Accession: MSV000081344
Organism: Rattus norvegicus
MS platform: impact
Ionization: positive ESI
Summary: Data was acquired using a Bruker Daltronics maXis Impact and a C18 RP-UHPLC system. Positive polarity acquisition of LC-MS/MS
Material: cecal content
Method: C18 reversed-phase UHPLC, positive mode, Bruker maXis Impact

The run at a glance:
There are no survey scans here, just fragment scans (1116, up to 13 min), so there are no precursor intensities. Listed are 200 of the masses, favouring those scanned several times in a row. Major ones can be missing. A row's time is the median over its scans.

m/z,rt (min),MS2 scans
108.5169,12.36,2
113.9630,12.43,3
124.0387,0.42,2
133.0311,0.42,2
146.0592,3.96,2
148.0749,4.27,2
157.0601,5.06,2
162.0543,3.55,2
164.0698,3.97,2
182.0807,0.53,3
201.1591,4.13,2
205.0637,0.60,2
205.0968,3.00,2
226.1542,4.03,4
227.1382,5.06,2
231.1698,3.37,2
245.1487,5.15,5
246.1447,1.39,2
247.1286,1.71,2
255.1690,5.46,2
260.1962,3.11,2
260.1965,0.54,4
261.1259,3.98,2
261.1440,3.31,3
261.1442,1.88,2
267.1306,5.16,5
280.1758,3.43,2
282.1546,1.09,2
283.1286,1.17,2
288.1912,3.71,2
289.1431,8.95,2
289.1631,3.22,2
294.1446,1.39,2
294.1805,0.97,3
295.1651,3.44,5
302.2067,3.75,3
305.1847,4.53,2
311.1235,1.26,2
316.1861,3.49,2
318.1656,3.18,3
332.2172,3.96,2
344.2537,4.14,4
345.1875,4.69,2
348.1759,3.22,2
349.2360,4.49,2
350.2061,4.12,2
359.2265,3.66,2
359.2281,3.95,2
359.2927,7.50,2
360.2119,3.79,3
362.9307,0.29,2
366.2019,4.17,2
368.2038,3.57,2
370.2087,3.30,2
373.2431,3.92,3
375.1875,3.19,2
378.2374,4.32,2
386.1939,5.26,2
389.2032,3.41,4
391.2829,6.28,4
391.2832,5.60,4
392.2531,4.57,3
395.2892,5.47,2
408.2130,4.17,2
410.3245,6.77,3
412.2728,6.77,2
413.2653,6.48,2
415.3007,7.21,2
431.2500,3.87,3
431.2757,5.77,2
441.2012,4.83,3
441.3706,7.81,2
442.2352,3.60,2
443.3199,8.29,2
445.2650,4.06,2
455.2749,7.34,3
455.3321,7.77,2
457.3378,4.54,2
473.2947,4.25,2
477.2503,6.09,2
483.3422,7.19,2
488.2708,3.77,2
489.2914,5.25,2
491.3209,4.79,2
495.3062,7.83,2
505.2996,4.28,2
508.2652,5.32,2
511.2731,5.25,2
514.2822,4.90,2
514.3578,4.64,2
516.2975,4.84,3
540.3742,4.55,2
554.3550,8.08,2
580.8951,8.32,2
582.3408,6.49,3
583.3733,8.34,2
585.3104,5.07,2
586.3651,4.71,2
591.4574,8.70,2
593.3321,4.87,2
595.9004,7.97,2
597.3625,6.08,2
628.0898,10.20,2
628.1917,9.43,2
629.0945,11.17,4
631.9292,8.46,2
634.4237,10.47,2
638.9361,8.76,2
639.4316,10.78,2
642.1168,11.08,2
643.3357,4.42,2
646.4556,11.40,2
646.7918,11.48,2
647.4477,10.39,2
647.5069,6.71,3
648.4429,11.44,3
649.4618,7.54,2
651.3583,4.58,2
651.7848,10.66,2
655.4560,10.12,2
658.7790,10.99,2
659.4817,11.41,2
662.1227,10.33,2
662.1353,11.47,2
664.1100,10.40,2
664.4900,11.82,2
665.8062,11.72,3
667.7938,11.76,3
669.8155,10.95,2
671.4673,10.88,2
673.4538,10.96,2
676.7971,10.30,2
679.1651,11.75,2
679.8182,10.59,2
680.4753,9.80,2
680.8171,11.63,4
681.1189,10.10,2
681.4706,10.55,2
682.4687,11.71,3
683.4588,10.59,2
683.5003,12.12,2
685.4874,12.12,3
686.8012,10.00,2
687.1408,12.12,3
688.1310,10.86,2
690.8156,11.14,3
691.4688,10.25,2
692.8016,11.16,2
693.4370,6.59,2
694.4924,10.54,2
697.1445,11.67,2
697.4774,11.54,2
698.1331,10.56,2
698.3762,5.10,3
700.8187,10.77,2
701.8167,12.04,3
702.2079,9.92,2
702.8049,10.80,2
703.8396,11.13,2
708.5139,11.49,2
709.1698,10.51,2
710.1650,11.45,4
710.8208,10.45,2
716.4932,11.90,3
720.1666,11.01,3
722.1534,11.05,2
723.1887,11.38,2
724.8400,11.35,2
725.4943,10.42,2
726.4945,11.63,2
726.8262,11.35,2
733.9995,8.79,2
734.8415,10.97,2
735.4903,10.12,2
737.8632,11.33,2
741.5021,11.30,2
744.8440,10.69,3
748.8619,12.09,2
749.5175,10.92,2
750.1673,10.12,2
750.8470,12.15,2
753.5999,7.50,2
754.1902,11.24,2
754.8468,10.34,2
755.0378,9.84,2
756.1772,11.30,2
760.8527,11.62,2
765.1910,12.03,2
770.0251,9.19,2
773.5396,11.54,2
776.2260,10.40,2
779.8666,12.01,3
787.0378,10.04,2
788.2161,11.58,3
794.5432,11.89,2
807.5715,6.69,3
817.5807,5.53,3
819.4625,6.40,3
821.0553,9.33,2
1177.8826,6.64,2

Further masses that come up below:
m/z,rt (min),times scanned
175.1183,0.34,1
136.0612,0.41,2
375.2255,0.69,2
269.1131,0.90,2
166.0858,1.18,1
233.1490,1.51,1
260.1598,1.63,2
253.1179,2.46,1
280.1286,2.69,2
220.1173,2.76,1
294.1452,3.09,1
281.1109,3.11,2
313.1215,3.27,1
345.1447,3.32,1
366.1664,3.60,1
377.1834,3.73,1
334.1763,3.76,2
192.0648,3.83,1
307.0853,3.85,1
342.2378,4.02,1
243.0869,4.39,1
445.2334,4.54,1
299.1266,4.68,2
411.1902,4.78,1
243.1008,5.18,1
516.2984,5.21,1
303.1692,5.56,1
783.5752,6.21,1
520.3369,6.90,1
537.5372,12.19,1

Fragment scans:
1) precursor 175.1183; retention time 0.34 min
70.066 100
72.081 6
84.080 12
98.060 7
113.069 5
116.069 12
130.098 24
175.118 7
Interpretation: Likely Arginine, NC(N)=NCCCC(N)C(=O)O (C6H14N4O2, [M+H]+). Confidence 0.84. Class: Carboxylic acids and derivatives.
Candidates for C6H14N4O2 [M+H]+, with the chance of each: 84% Arginine, NC(N)=NCCCC(N)C(=O)O | 16% other
Fragment ions: 70.066: C4H8N+ | 72.081: C4H10N+ | 84.080: C5H10N+ loss of CH5N3O2 | 98.060: C5H8NO+ loss of CH7N3O | 116.069: C5H10NO2+ from *CCCC(N)C(=O)O | 130.098: C5H12N3O+ loss of CH3NO | 175.118: C6H15N4O2+ precursor

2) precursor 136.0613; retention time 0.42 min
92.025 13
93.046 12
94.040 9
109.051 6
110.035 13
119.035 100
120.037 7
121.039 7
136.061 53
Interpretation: Neutral formula C5H5N5 ([M+H]+); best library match Adenine, SMILES [nH]1cnc2c(N)ncnc12. Class: Imidazopyrimidines.
Fragment ions: 92.025: C4H2N3+ loss of CH4N2 | 94.040: C4H4N3+ loss of CH2N2 | 109.051: C4H5N4+ loss of HCN | 119.035: C5H3N4+ loss of NH3 | 136.061: C5H6N5+ precursor

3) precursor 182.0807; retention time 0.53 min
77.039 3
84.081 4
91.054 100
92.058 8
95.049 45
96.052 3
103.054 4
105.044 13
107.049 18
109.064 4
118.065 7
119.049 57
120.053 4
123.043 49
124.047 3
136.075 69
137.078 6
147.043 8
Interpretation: Tyrosine, C9H11NO3, [M+H]+, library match (level 2). SMILES NC(Cc1ccc(O)cc1)C(=O)O. (Organic acids and derivatives > Carboxylic acids and derivatives).
Fragment ions: 77.039: C6H5+ phenyl | 91.054: C7H7+ benzyl/tropylium | 95.049: C6H7O+ from *c1ccc(O)cc1 | 103.054: C8H7+ loss of CH5NO3 | 107.049: C7H7O+ hydroxybenzyl | 109.064: C7H9O+ from *Cc1ccc(O)cc1 | 118.065: C8H8N+ loss of CH2O2 + H2O | 119.049: C8H7O+ loss of CH5NO2 | 123.043: C7H7O2+ loss of C2H5NO | 136.075: C8H10NO+ tyrosine immonium | 147.043: C9H7O2+ loss of H2O + NH3

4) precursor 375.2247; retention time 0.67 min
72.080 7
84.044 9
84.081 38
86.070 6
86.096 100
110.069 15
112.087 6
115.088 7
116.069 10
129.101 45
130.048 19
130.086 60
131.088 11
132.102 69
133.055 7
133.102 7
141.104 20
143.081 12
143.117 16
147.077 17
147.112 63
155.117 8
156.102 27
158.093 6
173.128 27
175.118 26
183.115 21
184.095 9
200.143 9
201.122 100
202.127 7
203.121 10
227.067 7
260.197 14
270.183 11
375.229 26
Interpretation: Tentatively aspartylisoleucyllysine, CCC(C)C(NC(=O)C(N)CC(=O)O)C(=O)NC(CCCCN)C(=O)O or a related isomer (C16H30N4O6, [M+H]+). Confidence 0.52. Class: Polypeptides.
Candidates for C16H30N4O6 [M+H]+, with the chance of each: 6% aspartylisoleucyllysine, CCC(C)C(NC(=O)C(N)CC(=O)O)C(=O)NC(CCCCN)C(=O)O | 4% aspartylleucyllysine, CC(C)CC(NC(=O)C(N)CC(=O)O)C(=O)NC(CCCCN)C(=O)O | 90% other
Fragment ions: 72.080: C4H10N+ | 84.044: C4H6NO+ | 84.081: C5H10N+ | 86.096: C5H12N+ | 112.087: C5H10N3+ | 129.101: C6H13N2O+ | 130.048: C5H8NO3+ | 130.086: C6H12NO2+ | 132.102: C6H14NO2+ | 143.081: C6H11N2O2+ | 143.117: C7H15N2O+ | 147.112: C6H15N2O2+ | 155.117: C8H15N2O+ | 173.128: C8H17N2O2+ | 175.118: C6H15N4O2+ | 183.115: C14H15+ | 184.095: C9H14NO3+ | 200.143: C14H18N+ | 201.122: C9H17N2O3+ | 260.197: C12H26N3O3+

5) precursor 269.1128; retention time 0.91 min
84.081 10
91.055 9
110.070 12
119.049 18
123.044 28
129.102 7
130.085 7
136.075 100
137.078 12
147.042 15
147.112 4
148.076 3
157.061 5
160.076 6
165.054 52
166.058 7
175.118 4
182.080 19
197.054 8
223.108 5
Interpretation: [M+H]+ of C12H16N2O5. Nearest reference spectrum Ser-Tyr, NC(CO)C(=O)NC(Cc1ccc(O)cc1)C(=O)O; the fit is partial, so an isomer is as likely. (Carboxylic acids and derivatives).
Fragment ions: 91.055: C7H7+ | 119.049: C8H7O+ | 123.044: C7H7O2+ | 136.075: C8H10NO+ | 160.076: C10H10NO+ | 165.054: C9H9O3+ | 182.080: C9H12NO3+ loss of C3H5NO2 | 223.108: C11H15N2O3+ loss of CH2O2

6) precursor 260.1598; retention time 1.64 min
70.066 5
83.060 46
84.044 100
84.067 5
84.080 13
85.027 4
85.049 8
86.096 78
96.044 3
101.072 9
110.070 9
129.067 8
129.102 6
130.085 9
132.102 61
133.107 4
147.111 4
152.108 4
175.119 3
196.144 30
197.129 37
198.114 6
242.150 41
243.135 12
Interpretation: Tentatively Gln-Leu, CC(C)CC(NC(=O)C(N)CCC(N)=O)C(=O)O or a related isomer (C11H21N3O4, [M+H]+). Confidence 0.54. Class: Carboxylic acids and derivatives.
Fragment ions: 83.060: C4H7N2+ | 84.044: C4H6NO+ | 84.080: C5H10N+ | 86.096: C5H12N+ | 110.070: C5H8N3+ | 129.102: C6H13N2O+ | 130.085: C6H12NO2+ | 132.102: C6H14NO2+ | 196.144: C10H18N3O+ loss of CH2O2 + H2O | 197.129: C10H17N2O2+ loss of CH5NO2 | 242.150: C11H20N3O3+ loss of H2O

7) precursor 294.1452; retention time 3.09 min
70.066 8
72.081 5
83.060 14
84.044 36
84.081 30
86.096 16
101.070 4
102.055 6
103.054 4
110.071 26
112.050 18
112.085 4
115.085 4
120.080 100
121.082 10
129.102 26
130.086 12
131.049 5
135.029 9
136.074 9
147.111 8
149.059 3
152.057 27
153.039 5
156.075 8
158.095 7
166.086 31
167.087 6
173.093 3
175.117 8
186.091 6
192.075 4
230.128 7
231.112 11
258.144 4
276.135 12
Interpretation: Likely Gln-Phe, NC(=O)CCC(N)C(=O)NC(Cc1ccccc1)C(=O)O or a close isomer (C14H19N3O4, [M+H]+). Confidence 0.72. Class: Carboxylic acids and derivatives.
Fragment ions: 70.066: C4H8N+ | 72.081: C4H10N+ | 83.060: C4H7N2+ | 84.044: C4H6NO+ | 84.081: C5H10N+ | 86.096: C5H12N+ | 101.070: C4H9N2O+ | 102.055: C4H8NO2+ | 103.054: C8H7+ | 110.071: C5H8N3+ | 112.050: C4H6N3O+ | 120.080: C8H10N+ | 129.102: C6H13N2O+ | 130.086: C6H12NO2+ | 131.049: C9H7O+ | 136.074: C8H10NO+ | 147.111: C6H15N2O2+ | 152.057: C7H8N2O2+• | 156.075: C6H10N3O2+ | 158.095: C11H12N+ | 166.086: C9H12NO2+ | 186.091: C12H12NO+ | 230.128: C13H16N3O+ loss of CH2O2 + H2O | 231.112: C13H15N2O2+ loss of CH5NO2

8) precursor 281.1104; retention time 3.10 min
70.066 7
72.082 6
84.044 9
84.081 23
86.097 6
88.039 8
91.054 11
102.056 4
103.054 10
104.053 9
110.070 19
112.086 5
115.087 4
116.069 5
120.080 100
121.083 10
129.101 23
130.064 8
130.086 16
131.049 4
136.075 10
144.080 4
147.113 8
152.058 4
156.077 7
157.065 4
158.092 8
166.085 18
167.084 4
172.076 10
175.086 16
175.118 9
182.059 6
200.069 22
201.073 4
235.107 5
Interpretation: Likely Asp-Phe, NC(CC(=O)O)C(=O)NC(Cc1ccccc1)C(=O)O or a close isomer (C13H16N2O5, [M+H]+). Confidence 0.83. Class: Carboxylic acids and derivatives.
Fragment ions: 84.044: C4H6NO+ | 84.081: C5H10N+ | 86.097: C5H12N+ | 88.039: C3H6NO2+ | 91.054: C7H7+ | 103.054: C8H7+ | 115.087: C5H11N2O+ | 116.069: C5H10NO2+ | 120.080: C8H10N+ | 129.101: C6H13N2O+ | 130.064: C9H8N+ | 130.086: C6H12NO2+ | 136.075: C8H10NO+ | 144.080: C10H10N+ | 166.085: C9H12NO2+ | 172.076: C11H10NO+ | 175.086: C10H11N2O+ | 182.059: C12H8NO+ | 200.069: C12H10NO2+ | 235.107: C12H15N2O3+ loss of CH2O2

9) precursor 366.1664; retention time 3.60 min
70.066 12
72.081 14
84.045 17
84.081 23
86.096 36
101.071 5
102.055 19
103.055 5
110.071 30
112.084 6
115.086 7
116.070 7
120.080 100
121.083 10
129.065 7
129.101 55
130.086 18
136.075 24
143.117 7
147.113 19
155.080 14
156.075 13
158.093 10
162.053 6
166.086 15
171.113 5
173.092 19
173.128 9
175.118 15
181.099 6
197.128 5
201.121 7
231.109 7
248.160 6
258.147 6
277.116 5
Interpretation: Tentatively Ala-Phe-Glu, CC(N)C(=O)NC(Cc1ccccc1)C(=O)NC(CCC(=O)O)C(=O)O or a related isomer (C17H23N3O6, [M+H]+). A better scan would help confirm this. Confidence 0.50.
Fragment ions: 72.081: C4H10N+ | 84.045: C4H6NO+ | 84.081: C5H10N+ | 86.096: C5H12N+ | 101.071: C4H9N2O+ | 102.055: C4H8NO2+ | 103.055: C8H7+ | 110.071: C5H8N3+ | 115.086: C5H11N2O+ | 116.070: C5H10NO2+ | 120.080: C8H10N+ | 129.065: C5H9N2O2+ | 129.101: C6H13N2O+ | 130.086: C6H12NO2+ | 136.075: C8H10NO+ | 143.117: C7H15N2O+ | 155.080: C7H11N2O2+ | 166.086: C9H12NO2+ | 171.113: C8H15N2O2+ | 173.092: C7H13N2O3+ | 173.128: C8H17N2O2+ | 181.099: C14H13+ | 197.128: C10H17N2O2+ | 258.147: C16H20NO2+ | 277.116: C14H17N2O4+ loss of C3H7NO2

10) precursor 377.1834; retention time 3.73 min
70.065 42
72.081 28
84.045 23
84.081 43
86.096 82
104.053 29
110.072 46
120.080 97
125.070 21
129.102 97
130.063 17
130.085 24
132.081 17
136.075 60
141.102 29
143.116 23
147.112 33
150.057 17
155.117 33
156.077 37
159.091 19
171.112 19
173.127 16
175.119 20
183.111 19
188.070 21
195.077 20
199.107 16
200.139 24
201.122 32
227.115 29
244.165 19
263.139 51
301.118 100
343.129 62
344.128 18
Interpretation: Tentatively Asn-Pro-Phe, NC(=O)CC(N)C(=O)N1CCCC1C(=O)NC(Cc1ccccc1)C(=O)O or a related isomer (C18H24N4O5, [M+H]+). Confidence 0.62.
Fragment ions: 70.065: C4H8N+ | 72.081: C4H10N+ | 84.045: C4H6NO+ | 84.081: C5H10N+ | 86.096: C5H12N+ | 110.072: C5H8N3+ | 120.080: C8H10N+ | 125.070: C6H9N2O+ | 129.102: C6H13N2O+ | 130.085: C6H12NO2+ | 132.081: C9H10N+ | 136.075: C8H10NO+ | 141.102: C7H13N2O+ | 147.112: C6H15N2O2+ | 155.117: C8H15N2O+ | 156.077: C6H10N3O2+ | 159.091: C10H11N2+ | 171.112: C8H15N2O2+ | 173.127: C8H17N2O2+ | 175.119: C6H15N4O2+ | 183.111: C9H15N2O2+ | 188.070: C11H10NO2+ | 195.077: C9H11N2O3+ | 199.107: C9H15N2O3+ | 200.139: C9H18N3O2+ | 201.122: C9H17N2O3+ | 227.115: C14H15N2O+ | 263.139: C14H19N2O3+ | 301.118: C16H17N2O4+ loss of C2H8N2O

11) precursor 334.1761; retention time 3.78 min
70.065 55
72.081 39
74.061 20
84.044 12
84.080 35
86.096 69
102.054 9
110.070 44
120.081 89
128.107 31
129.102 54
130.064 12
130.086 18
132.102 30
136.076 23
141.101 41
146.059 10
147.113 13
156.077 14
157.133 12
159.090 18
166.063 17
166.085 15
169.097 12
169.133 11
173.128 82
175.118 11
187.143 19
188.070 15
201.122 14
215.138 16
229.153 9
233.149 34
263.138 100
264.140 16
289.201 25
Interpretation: Tentatively Ala-Pro-Phe, CC(N)C(=O)N1CCCC1C(=O)NC(Cc1ccccc1)C(=O)O or a related isomer (C17H23N3O4, [M+H]+). Confidence 0.51.
Candidates for C17H23N3O4 [M+H]+, with the chance of each: 35% Ala-Pro-Phe, CC(N)C(=O)N1CCCC1C(=O)NC(Cc1ccccc1)C(=O)O | 4% Ala-Phe-Pro, CC(N)C(=O)NC(Cc1ccccc1)C(=O)N1CCCC1C(=O)O | 61% other
Fragment ions: 70.065: C4H8N+ | 72.081: C4H10N+ | 84.044: C4H6NO+ | 84.080: C5H10N+ | 86.096: C5H12N+ | 102.054: C4H8NO2+ | 110.070: C5H8N3+ | 120.081: C8H10N+ | 128.107: C7H14NO+ | 129.102: C6H13N2O+ | 130.064: C9H8N+ | 130.086: C6H12NO2+ | 132.102: C6H14NO2+ | 136.076: C8H10NO+ | 141.101: C7H13N2O+ | 146.059: C9H8NO+ | 156.077: C6H10N3O2+ | 157.133: C8H17N2O+ | 159.090: C10H11N2+ | 166.063: C9H10O3+• | 166.085: C9H12NO2+ | 169.097: C8H13N2O2+ | 169.133: C9H17N2O+ | 173.128: C8H17N2O2+ | 187.143: C9H19N2O2+ | 188.070: C11H10NO2+ | 201.122: C9H17N2O3+ | 215.138: C10H19N2O3+ | 229.153: C11H21N2O3+ | 263.138: C14H19N2O3+ loss of C3H5NO

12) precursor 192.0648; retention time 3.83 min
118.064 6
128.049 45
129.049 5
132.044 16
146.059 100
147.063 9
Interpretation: Neutral formula C10H9NO3 ([M+H]+); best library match (2-oxo-2,3-dihydro-1H-indol-3-yl)acetic acid, SMILES O=C(O)CC1C(O)=Nc2ccccc21. The isomer 2-oxo-1,2,3,4-tetrahydroquinoline-4-carboxylic acid (O=C1CC(C(=O)O)c2ccccc2N1) fits about as well. Belongs to Organoheterocyclic compounds > Indoles and derivatives.
Fragment ions: 118.064: C8H8N+ loss of C2H2O3 | 128.049: C9H6N+ loss of CH2O2 + H2O | 132.044: C8H6NO+ loss of C2H4O2 | 146.059: C9H8NO+ loss of CH2O2

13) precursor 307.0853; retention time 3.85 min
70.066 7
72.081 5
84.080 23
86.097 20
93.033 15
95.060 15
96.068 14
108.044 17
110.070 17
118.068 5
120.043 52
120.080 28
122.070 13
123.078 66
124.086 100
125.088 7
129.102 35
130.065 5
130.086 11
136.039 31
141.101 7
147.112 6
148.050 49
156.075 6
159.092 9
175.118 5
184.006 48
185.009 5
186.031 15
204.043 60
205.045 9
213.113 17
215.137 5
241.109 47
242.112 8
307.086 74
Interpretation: Likely Cc1cc(C)nc(NS(=O)(=O)c2ccc(NC=O)cc2)n1 (C13H14N4O3S, [M+H]+). Confidence 0.70. Class: Benzene and substituted derivatives.
Candidates for C13H14N4O3S [M+H]+, with the chance of each: 70% Cc1cc(C)nc(NS(=O)(=O)c2ccc(NC=O)cc2)n1 | 30% other
Fragment ions: 72.081: C4H10N+ | 84.080: C5H10N+ | 93.033: C6H5O+ | 95.060: C5H7N2+ | 108.044: C6H6NO+ | 110.070: C5H8N3+ | 120.043: C7H6NO+ from *c1ccc(NC=O)cc1 | 120.080: C8H10N+ | 122.070: C6H8N3+ from *Nc1nc(C)cc(C)n1 | 123.078: C6H9N3+• | 124.086: C6H10N3+ from *Nc1nc(C)cc(C)n1 | 130.065: C9H8N+ | 136.039: C7H6NO2+ | 148.050: C7H6N3O+ | 156.075: C6H10N3O2+ | 184.006: C7H6NO3S+ from *S(=O)(=O)c1ccc(NC=O)cc1 | 186.031: C6H8N3O2S+ from *S(=O)(=O)Nc1nc(C)cc(C)n1 | 204.043: C6H10N3O3S+ | 213.113: C12H13N4+ loss of CH2O3S | 241.109: C13H13N4O+ loss of H2O2S | 307.086: C13H15N4O3S+ precursor

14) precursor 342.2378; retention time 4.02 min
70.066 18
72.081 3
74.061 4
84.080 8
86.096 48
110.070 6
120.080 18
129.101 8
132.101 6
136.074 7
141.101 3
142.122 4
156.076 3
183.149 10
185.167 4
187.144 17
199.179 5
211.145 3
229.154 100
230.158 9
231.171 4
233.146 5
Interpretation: Level 3: C17H31N3O4 | [M+H]+ | diprotin A or isomer | C(NC(=O)C1CCCN1C(=O)C(N)C(C)CC)(C(=O)O)C(C)CC. Class: Organic acids and derivatives / Carboxylic acids and derivatives.
Fragment ions: 70.066: C4H8N+ | 72.081: C4H10N+ | 84.080: C5H10N+ | 86.096: C5H12N+ | 129.101: C6H13N2O+ | 132.101: C6H14NO2+ | 183.149: C10H19N2O+ | 229.154: C11H21N2O3+

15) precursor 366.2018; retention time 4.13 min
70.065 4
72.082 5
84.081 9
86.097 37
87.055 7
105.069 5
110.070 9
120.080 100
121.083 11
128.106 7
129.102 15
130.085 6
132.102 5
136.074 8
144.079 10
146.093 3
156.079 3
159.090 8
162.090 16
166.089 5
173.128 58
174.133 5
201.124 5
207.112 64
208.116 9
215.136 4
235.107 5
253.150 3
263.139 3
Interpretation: Tentatively Leu-Phe-Ser, CC(C)CC(N)C(=O)NC(Cc1ccccc1)C(=O)NC(CO)C(=O)O or a related isomer (C18H27N3O5, [M+H]+). Confidence 0.52. Class: Polypeptides. A better scan would help confirm this.
Fragment ions: 70.065: C4H8N+ | 84.081: C5H10N+ | 86.097: C5H12N+ | 87.055: C3H7N2O+ | 105.069: C8H9+ | 120.080: C8H10N+ | 128.106: C7H14NO+ | 129.102: C6H13N2O+ | 130.085: C6H12NO2+ | 132.102: C6H14NO2+ | 144.079: C10H10N+ | 162.090: C10H12NO+ | 173.128: C8H17N2O2+ | 207.112: C11H15N2O2+ | 235.107: C12H15N2O3+

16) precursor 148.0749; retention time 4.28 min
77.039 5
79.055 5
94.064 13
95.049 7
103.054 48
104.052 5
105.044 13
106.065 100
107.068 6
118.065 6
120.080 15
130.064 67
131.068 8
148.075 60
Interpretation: Likely O=C1CCc2ccccc2N1 (C9H9NO, [M+H]+). Confidence 0.82. Class: Quinolines and derivatives.
Candidates for C9H9NO [M+H]+, with the chance of each: 82% O=C1CCc2ccccc2N1 | 18% other
Fragment ions: 77.039: C6H5+ phenyl | 79.055: C6H7+ loss of C3H3NO | 94.064: C6H8N+ loss of C3H2O | 95.049: C6H7O+ loss of C3H3N | 103.054: C8H7+ loss of CH3NO | 106.065: C7H8N+ loss of C2H2O | 118.065: C8H8N+ loss of CH2O | 120.080: C8H10N+ loss of CO | 130.064: C9H8N+ loss of H2O | 148.075: C9H10NO+ precursor

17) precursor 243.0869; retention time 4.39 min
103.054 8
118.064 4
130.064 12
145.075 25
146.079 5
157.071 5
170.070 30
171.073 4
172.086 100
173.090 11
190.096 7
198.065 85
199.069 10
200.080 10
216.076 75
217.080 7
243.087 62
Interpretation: [M+H]+ of lumichrome (C12H10N4O2); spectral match. Cc1cc2nc3[nH]c(=O)[nH]c(=O)c3nc2cc1C. Belongs to Organoheterocyclic compounds > Pteridines and derivatives.
Fragment ions: 103.054: C8H7+ | 118.064: C8H8N+ | 130.064: C9H8N+ | 145.075: C9H9N2+ loss of C3H2N2O2 | 170.070: C10H8N3+ loss of C2H3NO2 | 172.086: C10H10N3+ loss of C2HNO2 | 198.065: C11H8N3O+ loss of CH3NO | 200.080: C11H10N3O+ loss of HNCO | 216.076: C11H10N3O2+ loss of HCN | 243.087: C12H11N4O2+ precursor

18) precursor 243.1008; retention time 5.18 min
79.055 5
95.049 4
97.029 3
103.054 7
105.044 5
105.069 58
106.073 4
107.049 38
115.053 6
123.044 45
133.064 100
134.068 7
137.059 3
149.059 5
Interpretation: C15H14O3, seen as [M+H]+. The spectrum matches Equol, Oc1ccc(C2COc3cc(O)ccc3C2)cc1 (MSI level 2). (Phenylpropanoids and polyketides / Isoflavonoids).
Fragment ions: 95.049: C6H7O+ from *c1ccc(O)cc1 | 103.054: C8H7+ | 105.069: C8H9+ | 107.049: C7H7O+ hydroxybenzyl | 123.044: C7H7O2+ | 133.064: C9H9O+ | 149.059: C9H9O2+ from *C1COc2cc(O)ccc2C1

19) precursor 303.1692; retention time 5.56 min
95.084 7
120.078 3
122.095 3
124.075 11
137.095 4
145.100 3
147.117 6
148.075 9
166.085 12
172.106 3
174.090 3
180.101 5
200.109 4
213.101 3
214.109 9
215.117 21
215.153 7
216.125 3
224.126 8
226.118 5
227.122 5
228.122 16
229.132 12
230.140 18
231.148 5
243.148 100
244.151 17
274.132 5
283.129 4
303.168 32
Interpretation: Tentatively CCC1=C(C)C(=O)NC1=Cc1[nH]c(C)c(CCC(=O)O)c1C or a related isomer (C17H22N2O3, [M+H]+). Confidence 0.51. Class: Tetrapyrroles and derivatives.
Candidates for C17H22N2O3 [M+H]+, with the chance of each: 20% CCC1=C(C)C(=O)NC1=Cc1[nH]c(C)c(CCC(=O)O)c1C | 4% CCC1=C(CC)C(=Cc2[nH]cc(CCC(=O)O)c2C)NC1=O | 3% CCC1=C(C)C(=O)NC1=Cc1cc(C)c(CCCC(=O)O)[nH]1 | 73% other
Fragment ions: 95.084: C7H11+ | 124.075: C7H10NO+ | 147.117: C11H15+ | 148.075: C9H10NO+ | 166.085: C9H12NO2+ | 180.101: C10H14NO2+ | 215.117: C13H15N2O+ loss of C4H8O2 | 215.153: C14H19N2+ loss of C3H4O3 | 224.126: C12H18NO3+ loss of C5H5N | 229.132: C14H17N2O+ loss of C3H6O2 | 230.140: C14H18N2O+• | 231.148: C14H19N2O+ loss of C3H4O2 | 243.148: C15H19N2O+ loss of C2H4O2 | 303.168: C17H23N2O3+ precursor

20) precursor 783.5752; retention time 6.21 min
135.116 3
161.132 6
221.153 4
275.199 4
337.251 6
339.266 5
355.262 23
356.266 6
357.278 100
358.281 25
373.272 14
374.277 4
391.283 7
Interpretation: Tentatively CC(CCC(=O)O)C1CCC2C3C(O)CC4CC(OC(=O)CCC(C)C5CCC6C7C(O)CC8CC(O)CCC8(C)C7CC(O)C56C)CCC4(C)C3CCC12C or a related isomer (C48H78O8, [M+H]+). Confidence 0.52.
Candidates for C48H78O8 [M+H]+, with the chance of each: 38% CC(CCC(=O)O)C1CCC2C3C(O)CC4CC(OC(=O)CCC(C)C5CCC6C7C(O)CC8CC(O)CCC8(C)C7CC(O)C56C)CCC4(C)C3CCC12C | 10% CC(CCC(=O)OC1CCC2(C)C(C1)CC(O)C1C2CC(O)C2(C)C(C(C)CCC(=O)O)CCC12)C1CCC2C3CCC4CC(O)CCC4(C)C3CC(O)C12C | 7% CC(CCC(=O)OC1CCC2(C)C(C1)CC(O)C1C2CC(O)C2(C)C(C(C)CCC(=O)O)CCC12)C1CCC2C3C(O)CC4CC(O)CCC4(C)C3CCC12C | 45% other
Fragment ions: 161.132: C12H17+ | 221.153: C14H21O2+ | 337.251: C24H33O+ | 339.266: C24H35O+ | 355.262: C24H35O2+ | 357.278: C24H37O2+ | 373.272: C24H37O3+ | 391.283: C24H39O4+

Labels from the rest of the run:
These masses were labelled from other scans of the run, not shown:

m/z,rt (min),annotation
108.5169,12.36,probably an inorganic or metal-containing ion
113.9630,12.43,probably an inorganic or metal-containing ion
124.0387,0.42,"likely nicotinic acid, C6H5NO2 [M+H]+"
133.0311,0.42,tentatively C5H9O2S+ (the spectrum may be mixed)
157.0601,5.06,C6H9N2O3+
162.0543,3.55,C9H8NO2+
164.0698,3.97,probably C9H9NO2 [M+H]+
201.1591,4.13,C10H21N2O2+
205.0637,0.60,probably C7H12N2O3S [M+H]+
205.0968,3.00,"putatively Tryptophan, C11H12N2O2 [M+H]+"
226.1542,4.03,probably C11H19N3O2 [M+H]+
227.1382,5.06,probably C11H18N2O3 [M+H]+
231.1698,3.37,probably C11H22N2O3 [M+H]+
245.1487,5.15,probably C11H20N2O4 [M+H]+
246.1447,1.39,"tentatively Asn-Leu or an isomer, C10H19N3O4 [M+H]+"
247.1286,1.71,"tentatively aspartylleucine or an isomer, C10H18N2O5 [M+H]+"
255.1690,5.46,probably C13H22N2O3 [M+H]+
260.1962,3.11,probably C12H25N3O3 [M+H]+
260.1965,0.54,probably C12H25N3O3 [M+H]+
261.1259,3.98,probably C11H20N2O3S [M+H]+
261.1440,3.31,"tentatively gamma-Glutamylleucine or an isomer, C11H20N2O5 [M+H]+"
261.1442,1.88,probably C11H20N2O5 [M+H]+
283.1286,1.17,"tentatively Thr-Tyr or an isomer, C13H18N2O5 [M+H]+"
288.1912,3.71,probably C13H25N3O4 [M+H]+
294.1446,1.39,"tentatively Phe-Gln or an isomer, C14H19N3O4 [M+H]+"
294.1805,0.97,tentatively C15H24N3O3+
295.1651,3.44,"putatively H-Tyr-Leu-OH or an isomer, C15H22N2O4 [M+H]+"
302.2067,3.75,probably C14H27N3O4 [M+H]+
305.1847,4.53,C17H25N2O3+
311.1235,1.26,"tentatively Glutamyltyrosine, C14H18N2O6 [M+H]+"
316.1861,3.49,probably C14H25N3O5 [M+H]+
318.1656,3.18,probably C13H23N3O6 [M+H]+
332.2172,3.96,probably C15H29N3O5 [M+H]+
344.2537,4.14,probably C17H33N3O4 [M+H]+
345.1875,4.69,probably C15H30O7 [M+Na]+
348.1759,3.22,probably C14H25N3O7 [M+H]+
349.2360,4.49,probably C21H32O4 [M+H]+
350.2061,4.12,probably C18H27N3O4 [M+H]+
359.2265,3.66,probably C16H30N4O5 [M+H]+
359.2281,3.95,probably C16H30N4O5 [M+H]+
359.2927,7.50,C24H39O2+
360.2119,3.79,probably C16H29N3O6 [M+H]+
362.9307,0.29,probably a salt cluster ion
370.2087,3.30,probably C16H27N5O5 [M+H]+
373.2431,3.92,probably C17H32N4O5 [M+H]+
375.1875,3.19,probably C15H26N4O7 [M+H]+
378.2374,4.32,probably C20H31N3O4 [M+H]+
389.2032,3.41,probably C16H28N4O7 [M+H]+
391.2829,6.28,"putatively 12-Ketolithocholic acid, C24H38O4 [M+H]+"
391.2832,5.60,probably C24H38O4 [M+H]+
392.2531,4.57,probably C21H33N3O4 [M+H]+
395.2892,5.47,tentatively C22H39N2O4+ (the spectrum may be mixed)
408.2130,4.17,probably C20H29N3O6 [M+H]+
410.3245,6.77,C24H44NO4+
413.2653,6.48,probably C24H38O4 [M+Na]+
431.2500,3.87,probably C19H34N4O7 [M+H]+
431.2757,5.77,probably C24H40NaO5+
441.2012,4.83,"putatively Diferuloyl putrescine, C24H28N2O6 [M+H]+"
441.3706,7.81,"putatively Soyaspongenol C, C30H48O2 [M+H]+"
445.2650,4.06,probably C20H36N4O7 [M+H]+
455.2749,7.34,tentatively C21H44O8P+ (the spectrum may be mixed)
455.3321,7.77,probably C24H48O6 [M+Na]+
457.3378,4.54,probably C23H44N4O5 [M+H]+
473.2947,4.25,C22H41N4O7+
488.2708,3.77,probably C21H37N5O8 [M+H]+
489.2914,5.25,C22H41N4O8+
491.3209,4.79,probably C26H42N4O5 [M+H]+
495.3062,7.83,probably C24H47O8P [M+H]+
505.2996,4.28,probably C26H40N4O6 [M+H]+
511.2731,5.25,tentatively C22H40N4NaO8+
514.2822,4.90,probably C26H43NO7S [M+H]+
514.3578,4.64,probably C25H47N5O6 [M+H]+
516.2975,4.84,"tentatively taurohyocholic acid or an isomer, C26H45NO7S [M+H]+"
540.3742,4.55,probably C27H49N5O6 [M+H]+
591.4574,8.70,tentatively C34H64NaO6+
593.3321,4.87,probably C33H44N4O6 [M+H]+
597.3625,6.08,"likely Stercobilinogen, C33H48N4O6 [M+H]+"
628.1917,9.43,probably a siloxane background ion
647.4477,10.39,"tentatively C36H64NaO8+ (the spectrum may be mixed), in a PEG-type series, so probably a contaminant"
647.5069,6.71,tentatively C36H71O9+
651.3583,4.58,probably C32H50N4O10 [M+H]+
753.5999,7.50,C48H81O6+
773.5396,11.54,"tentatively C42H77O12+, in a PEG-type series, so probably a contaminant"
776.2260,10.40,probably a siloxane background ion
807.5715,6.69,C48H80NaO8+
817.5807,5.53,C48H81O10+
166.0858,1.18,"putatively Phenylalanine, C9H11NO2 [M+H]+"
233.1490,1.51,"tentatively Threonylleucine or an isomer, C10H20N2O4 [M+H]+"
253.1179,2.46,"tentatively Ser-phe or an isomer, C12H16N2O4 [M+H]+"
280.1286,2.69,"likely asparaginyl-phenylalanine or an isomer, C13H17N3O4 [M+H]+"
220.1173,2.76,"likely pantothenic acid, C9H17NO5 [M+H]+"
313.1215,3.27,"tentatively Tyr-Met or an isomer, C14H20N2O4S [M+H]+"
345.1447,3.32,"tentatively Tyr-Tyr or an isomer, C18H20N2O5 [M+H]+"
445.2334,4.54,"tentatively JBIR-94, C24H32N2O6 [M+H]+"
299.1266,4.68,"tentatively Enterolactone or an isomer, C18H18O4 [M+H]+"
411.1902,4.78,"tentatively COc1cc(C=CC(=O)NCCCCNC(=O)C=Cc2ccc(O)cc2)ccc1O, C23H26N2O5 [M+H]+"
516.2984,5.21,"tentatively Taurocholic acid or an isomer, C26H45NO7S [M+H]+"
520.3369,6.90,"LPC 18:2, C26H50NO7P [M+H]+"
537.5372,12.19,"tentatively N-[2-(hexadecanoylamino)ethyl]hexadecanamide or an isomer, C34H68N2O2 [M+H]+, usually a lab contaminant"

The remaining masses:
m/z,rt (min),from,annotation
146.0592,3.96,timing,probably [M+H-H2O]+ of the molecule that gives 164.0698 (C9H9NO2)
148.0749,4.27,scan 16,"likely O=C1CCc2ccccc2N1, C9H9NO [M+H]+"
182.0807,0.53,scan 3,"putatively Tyrosine, C9H11NO3 [M+H]+"
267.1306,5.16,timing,probably [M+Na]+ of the molecule that gives 245.1487 (C11H20N2O4)
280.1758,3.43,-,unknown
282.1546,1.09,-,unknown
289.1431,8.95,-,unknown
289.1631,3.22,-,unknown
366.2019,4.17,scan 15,"tentatively Leu-Phe-Ser or an isomer, C18H27N3O5 [M+H]+"
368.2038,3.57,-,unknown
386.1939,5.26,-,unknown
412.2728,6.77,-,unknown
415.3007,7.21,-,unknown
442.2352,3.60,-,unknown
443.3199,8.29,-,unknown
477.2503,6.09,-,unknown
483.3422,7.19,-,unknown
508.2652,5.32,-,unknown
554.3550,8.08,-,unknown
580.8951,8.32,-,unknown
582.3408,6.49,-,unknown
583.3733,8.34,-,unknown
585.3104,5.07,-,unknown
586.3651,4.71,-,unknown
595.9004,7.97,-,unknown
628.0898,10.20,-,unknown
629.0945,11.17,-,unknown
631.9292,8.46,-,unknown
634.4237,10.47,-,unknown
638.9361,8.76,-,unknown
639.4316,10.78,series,"probably an ethoxylated polymer, one of a series with steps of C2H4O"
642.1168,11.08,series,"probably an ethoxylated polymer, one of a series with steps of C2H4O"
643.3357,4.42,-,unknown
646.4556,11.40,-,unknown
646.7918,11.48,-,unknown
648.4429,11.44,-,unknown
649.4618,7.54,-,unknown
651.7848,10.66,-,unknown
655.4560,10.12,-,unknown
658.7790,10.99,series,"probably an ethoxylated polymer, one of a series with steps of C2H4O"
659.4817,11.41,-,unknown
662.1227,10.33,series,"probably an ethoxylated polymer, one of a series with steps of C2H4O"
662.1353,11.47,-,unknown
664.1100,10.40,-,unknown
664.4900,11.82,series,"probably an ethoxylated polymer, one of a series with steps of C2H4O"
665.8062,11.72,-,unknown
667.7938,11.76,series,"probably an ethoxylated polymer, one of a series with steps of C2H4O"
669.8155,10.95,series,"probably an ethoxylated polymer, one of a series with steps of C2H4O"
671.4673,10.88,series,"probably an ethoxylated polymer, one of a series with steps of C2H4O"
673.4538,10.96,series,"probably an ethoxylated polymer, one of a series with steps of C2H4O"
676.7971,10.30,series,"probably an ethoxylated polymer, one of a series with steps of C2H4O"
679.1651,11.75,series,"probably an ethoxylated polymer, one of a series with steps of C2H4O"
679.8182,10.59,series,"probably an ethoxylated polymer, one of a series with steps of C2H4O"
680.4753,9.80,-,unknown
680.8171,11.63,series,"probably an ethoxylated polymer, one of a series with steps of C2H4O"
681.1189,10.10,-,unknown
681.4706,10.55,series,"probably an ethoxylated polymer, one of a series with steps of C2H4O"
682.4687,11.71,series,"probably an ethoxylated polymer, one of a series with steps of C2H4O"
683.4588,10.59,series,"probably an ethoxylated polymer, one of a series with steps of C2H4O"
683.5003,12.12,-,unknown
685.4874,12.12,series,"probably an ethoxylated polymer, one of a series with steps of C2H4O"
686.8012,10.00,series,"probably an ethoxylated polymer, one of a series with steps of C2H4O"
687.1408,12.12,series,"probably an ethoxylated polymer, one of a series with steps of C2H4O"
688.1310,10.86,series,"probably an ethoxylated polymer, one of a series with steps of C2H4O"
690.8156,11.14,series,"probably an ethoxylated polymer, one of a series with steps of C2H4O"
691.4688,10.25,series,"probably an ethoxylated polymer, one of a series with steps of C2H4O"
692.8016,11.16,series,"probably an ethoxylated polymer, one of a series with steps of C2H4O"
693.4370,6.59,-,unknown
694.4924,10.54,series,"probably an ethoxylated polymer, one of a series with steps of C2H4O"
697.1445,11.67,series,"probably an ethoxylated polymer, one of a series with steps of C2H4O"
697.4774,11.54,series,"probably an ethoxylated polymer, one of a series with steps of C2H4O"
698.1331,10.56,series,"probably an ethoxylated polymer, one of a series with steps of C2H4O"
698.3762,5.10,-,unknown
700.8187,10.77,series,"probably an ethoxylated polymer, one of a series with steps of C2H4O"
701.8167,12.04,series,"probably an ethoxylated polymer, one of a series with steps of C2H4O"
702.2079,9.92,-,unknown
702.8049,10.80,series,"probably an ethoxylated polymer, one of a series with steps of C2H4O"
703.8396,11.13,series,"probably an ethoxylated polymer, one of a series with steps of C2H4O"
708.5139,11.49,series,"probably an ethoxylated polymer, one of a series with steps of C2H4O"
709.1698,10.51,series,"probably an ethoxylated polymer, one of a series with steps of C2H4O"
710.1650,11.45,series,"probably an ethoxylated polymer, one of a series with steps of C2H4O"
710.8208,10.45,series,"probably an ethoxylated polymer, one of a series with steps of C2H4O"
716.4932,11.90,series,"probably an ethoxylated polymer, one of a series with steps of C2H4O"
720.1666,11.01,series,"probably an ethoxylated polymer, one of a series with steps of C2H4O"
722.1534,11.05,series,"probably an ethoxylated polymer, one of a series with steps of C2H4O"
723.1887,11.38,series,"probably an ethoxylated polymer, one of a series with steps of C2H4O"
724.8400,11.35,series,"probably an ethoxylated polymer, one of a series with steps of C2H4O"
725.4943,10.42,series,"probably an ethoxylated polymer, one of a series with steps of C2H4O"
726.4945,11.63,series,"probably an ethoxylated polymer, one of a series with steps of C2H4O"
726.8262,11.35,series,"probably an ethoxylated polymer, one of a series with steps of C2H4O"
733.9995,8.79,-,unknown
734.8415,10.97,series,"probably an ethoxylated polymer, one of a series with steps of C2H4O"
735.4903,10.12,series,"probably an ethoxylated polymer, one of a series with steps of C2H4O"
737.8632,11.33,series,"probably an ethoxylated polymer, one of a series with steps of C2H4O"
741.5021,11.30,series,"probably an ethoxylated polymer, one of a series with steps of C2H4O"
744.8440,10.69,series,"probably an ethoxylated polymer, one of a series with steps of C2H4O"
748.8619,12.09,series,"probably an ethoxylated polymer, one of a series with steps of C2H4O"
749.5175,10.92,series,"probably an ethoxylated polymer, one of a series with steps of C2H4O"
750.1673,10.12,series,"probably an ethoxylated polymer, one of a series with steps of C2H4O"
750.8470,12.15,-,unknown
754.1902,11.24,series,"probably an ethoxylated polymer, one of a series with steps of C2H4O"
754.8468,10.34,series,"probably an ethoxylated polymer, one of a series with steps of C2H4O"
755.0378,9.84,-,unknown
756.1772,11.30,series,"probably an ethoxylated polymer, one of a series with steps of C2H4O"
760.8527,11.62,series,"probably an ethoxylated polymer, one of a series with steps of C2H4O"
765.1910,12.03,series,"probably an ethoxylated polymer, one of a series with steps of C2H4O"
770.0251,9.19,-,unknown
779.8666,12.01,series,"probably an ethoxylated polymer, one of a series with steps of C2H4O"
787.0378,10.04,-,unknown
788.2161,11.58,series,"probably an ethoxylated polymer, one of a series with steps of C2H4O"
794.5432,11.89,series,"probably an ethoxylated polymer, one of a series with steps of C2H4O"
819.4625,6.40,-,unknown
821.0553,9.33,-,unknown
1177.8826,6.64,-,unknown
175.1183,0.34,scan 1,"likely Arginine, C6H14N4O2 [M+H]+"
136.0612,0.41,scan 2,"putatively Adenine, C5H5N5 [M+H]+"
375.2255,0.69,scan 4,"tentatively aspartylisoleucyllysine or an isomer, C16H30N4O6 [M+H]+"
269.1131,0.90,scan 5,"tentatively Ser-Tyr or an isomer, C12H16N2O5 [M+H]+"
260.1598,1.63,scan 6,"tentatively Gln-Leu or an isomer, C11H21N3O4 [M+H]+"
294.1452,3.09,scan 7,"likely Gln-Phe or an isomer, C14H19N3O4 [M+H]+"
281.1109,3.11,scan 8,"likely Asp-Phe or an isomer, C13H16N2O5 [M+H]+"
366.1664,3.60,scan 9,"tentatively Ala-Phe-Glu or an isomer, C17H23N3O6 [M+H]+"
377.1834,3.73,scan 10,"tentatively Asn-Pro-Phe or an isomer, C18H24N4O5 [M+H]+"
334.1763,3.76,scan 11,"tentatively Ala-Pro-Phe or an isomer, C17H23N3O4 [M+H]+"
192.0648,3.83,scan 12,"putatively (2-oxo-2,3-dihydro-1H-indol-3-yl)acetic acid or an isomer, C10H9NO3 [M+H]+"
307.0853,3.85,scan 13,"likely Cc1cc(C)nc(NS(=O)(=O)c2ccc(NC=O)cc2)n1, C13H14N4O3S [M+H]+"
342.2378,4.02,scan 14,"tentatively diprotin A or an isomer, C17H31N3O4 [M+H]+"
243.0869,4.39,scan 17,"putatively lumichrome, C12H10N4O2 [M+H]+"
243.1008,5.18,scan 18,"putatively Equol, C15H14O3 [M+H]+"
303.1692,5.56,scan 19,"tentatively CCC1=C(C)C(=O)NC1=Cc1[nH]c(C)c(CCC(=O)O)c1C or an isomer, C17H22N2O3 [M+H]+"
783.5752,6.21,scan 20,"tentatively CC(CCC(=O)O)C1CCC2C3C(O)CC4CC(OC(=O)CCC(C)C5CCC6C7C(O)CC8CC(O)CCC8(C)C7CC(O)C56C)CCC4(C)C3CCC12C or an isomer, C48H78O8 [M+H]+"

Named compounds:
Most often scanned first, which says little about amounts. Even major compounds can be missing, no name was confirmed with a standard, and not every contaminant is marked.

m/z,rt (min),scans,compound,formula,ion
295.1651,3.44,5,putatively H-Tyr-Leu-OH or an isomer,C15H22N2O4,[M+H]+
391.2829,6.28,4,putatively 12-Ketolithocholic acid,C24H38O4,[M+H]+
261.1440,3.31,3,tentatively gamma-Glutamylleucine or an isomer,C11H20N2O5,[M+H]+
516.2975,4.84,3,tentatively taurohyocholic acid or an isomer,C26H45NO7S,[M+H]+
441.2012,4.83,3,putatively Diferuloyl putrescine,C24H28N2O6,[M+H]+
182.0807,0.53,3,putatively Tyrosine,C9H11NO3,[M+H]+
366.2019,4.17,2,tentatively Leu-Phe-Ser or an isomer,C18H27N3O5,[M+H]+
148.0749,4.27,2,likely O=C1CCc2ccccc2N1,C9H9NO,[M+H]+
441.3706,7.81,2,putatively Soyaspongenol C,C30H48O2,[M+H]+
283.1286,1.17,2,tentatively Thr-Tyr or an isomer,C13H18N2O5,[M+H]+
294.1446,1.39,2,tentatively Phe-Gln or an isomer,C14H19N3O4,[M+H]+
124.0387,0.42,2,likely nicotinic acid,C6H5NO2,[M+H]+
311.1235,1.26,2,tentatively Glutamyltyrosine,C14H18N2O6,[M+H]+
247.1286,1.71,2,tentatively aspartylleucine or an isomer,C10H18N2O5,[M+H]+
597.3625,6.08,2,likely Stercobilinogen,C33H48N4O6,[M+H]+
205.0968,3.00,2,putatively Tryptophan,C11H12N2O2,[M+H]+
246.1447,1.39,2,tentatively Asn-Leu or an isomer,C10H19N3O4,[M+H]+
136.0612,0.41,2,putatively Adenine,C5H5N5,[M+H]+
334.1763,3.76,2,tentatively Ala-Pro-Phe or an isomer,C17H23N3O4,[M+H]+
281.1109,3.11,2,likely Asp-Phe or an isomer,C13H16N2O5,[M+H]+
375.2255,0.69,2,tentatively aspartylisoleucyllysine or an isomer,C16H30N4O6,[M+H]+
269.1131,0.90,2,tentatively Ser-Tyr or an isomer,C12H16N2O5,[M+H]+
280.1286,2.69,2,likely asparaginyl-phenylalanine or an isomer,C13H17N3O4,[M+H]+
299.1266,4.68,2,tentatively Enterolactone or an isomer,C18H18O4,[M+H]+
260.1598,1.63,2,tentatively Gln-Leu or an isomer,C11H21N3O4,[M+H]+
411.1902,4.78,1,tentatively COc1cc(C=CC(=O)NCCCCNC(=O)C=Cc2ccc(O)cc2)ccc1O,C23H26N2O5,[M+H]+
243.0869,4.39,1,putatively lumichrome,C12H10N4O2,[M+H]+
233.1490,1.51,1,tentatively Threonylleucine or an isomer,C10H20N2O4,[M+H]+
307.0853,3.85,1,likely Cc1cc(C)nc(NS(=O)(=O)c2ccc(NC=O)cc2)n1,C13H14N4O3S,[M+H]+
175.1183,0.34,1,likely Arginine,C6H14N4O2,[M+H]+
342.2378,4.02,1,tentatively diprotin A or an isomer,C17H31N3O4,[M+H]+
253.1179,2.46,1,tentatively Ser-phe or an isomer,C12H16N2O4,[M+H]+
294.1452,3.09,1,likely Gln-Phe or an isomer,C14H19N3O4,[M+H]+
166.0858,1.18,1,putatively Phenylalanine,C9H11NO2,[M+H]+
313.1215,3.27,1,tentatively Tyr-Met or an isomer,C14H20N2O4S,[M+H]+
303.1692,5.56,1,tentatively CCC1=C(C)C(=O)NC1=Cc1[nH]c(C)c(CCC(=O)O)c1C or an isomer,C17H22N2O3,[M+H]+
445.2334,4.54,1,tentatively JBIR-94,C24H32N2O6,[M+H]+
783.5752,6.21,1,tentatively CC(CCC(=O)O)C1CCC2C3C(O)CC4CC(OC(=O)CCC(C)C5CCC6C7C(O)CC8CC(O)CCC8(C)C7CC(O)C56C)CCC4(C)C3CCC12C or an isomer,C48H78O8,[M+H]+
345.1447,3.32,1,tentatively Tyr-Tyr or an isomer,C18H20N2O5,[M+H]+
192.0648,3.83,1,"putatively (2-oxo-2,3-dihydro-1H-indol-3-yl)acetic acid or an isomer",C10H9NO3,[M+H]+
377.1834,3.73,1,tentatively Asn-Pro-Phe or an isomer,C18H24N4O5,[M+H]+
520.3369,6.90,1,LPC 18:2,C26H50NO7P,[M+H]+
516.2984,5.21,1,tentatively Taurocholic acid or an isomer,C26H45NO7S,[M+H]+
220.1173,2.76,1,likely pantothenic acid,C9H17NO5,[M+H]+
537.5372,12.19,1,"tentatively N-[2-(hexadecanoylamino)ethyl]hexadecanamide or an isomer, usually a lab contaminant",C34H68N2O2,[M+H]+
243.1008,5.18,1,putatively Equol,C15H14O3,[M+H]+
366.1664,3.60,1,tentatively Ala-Phe-Glu or an isomer,C17H23N3O6,[M+H]+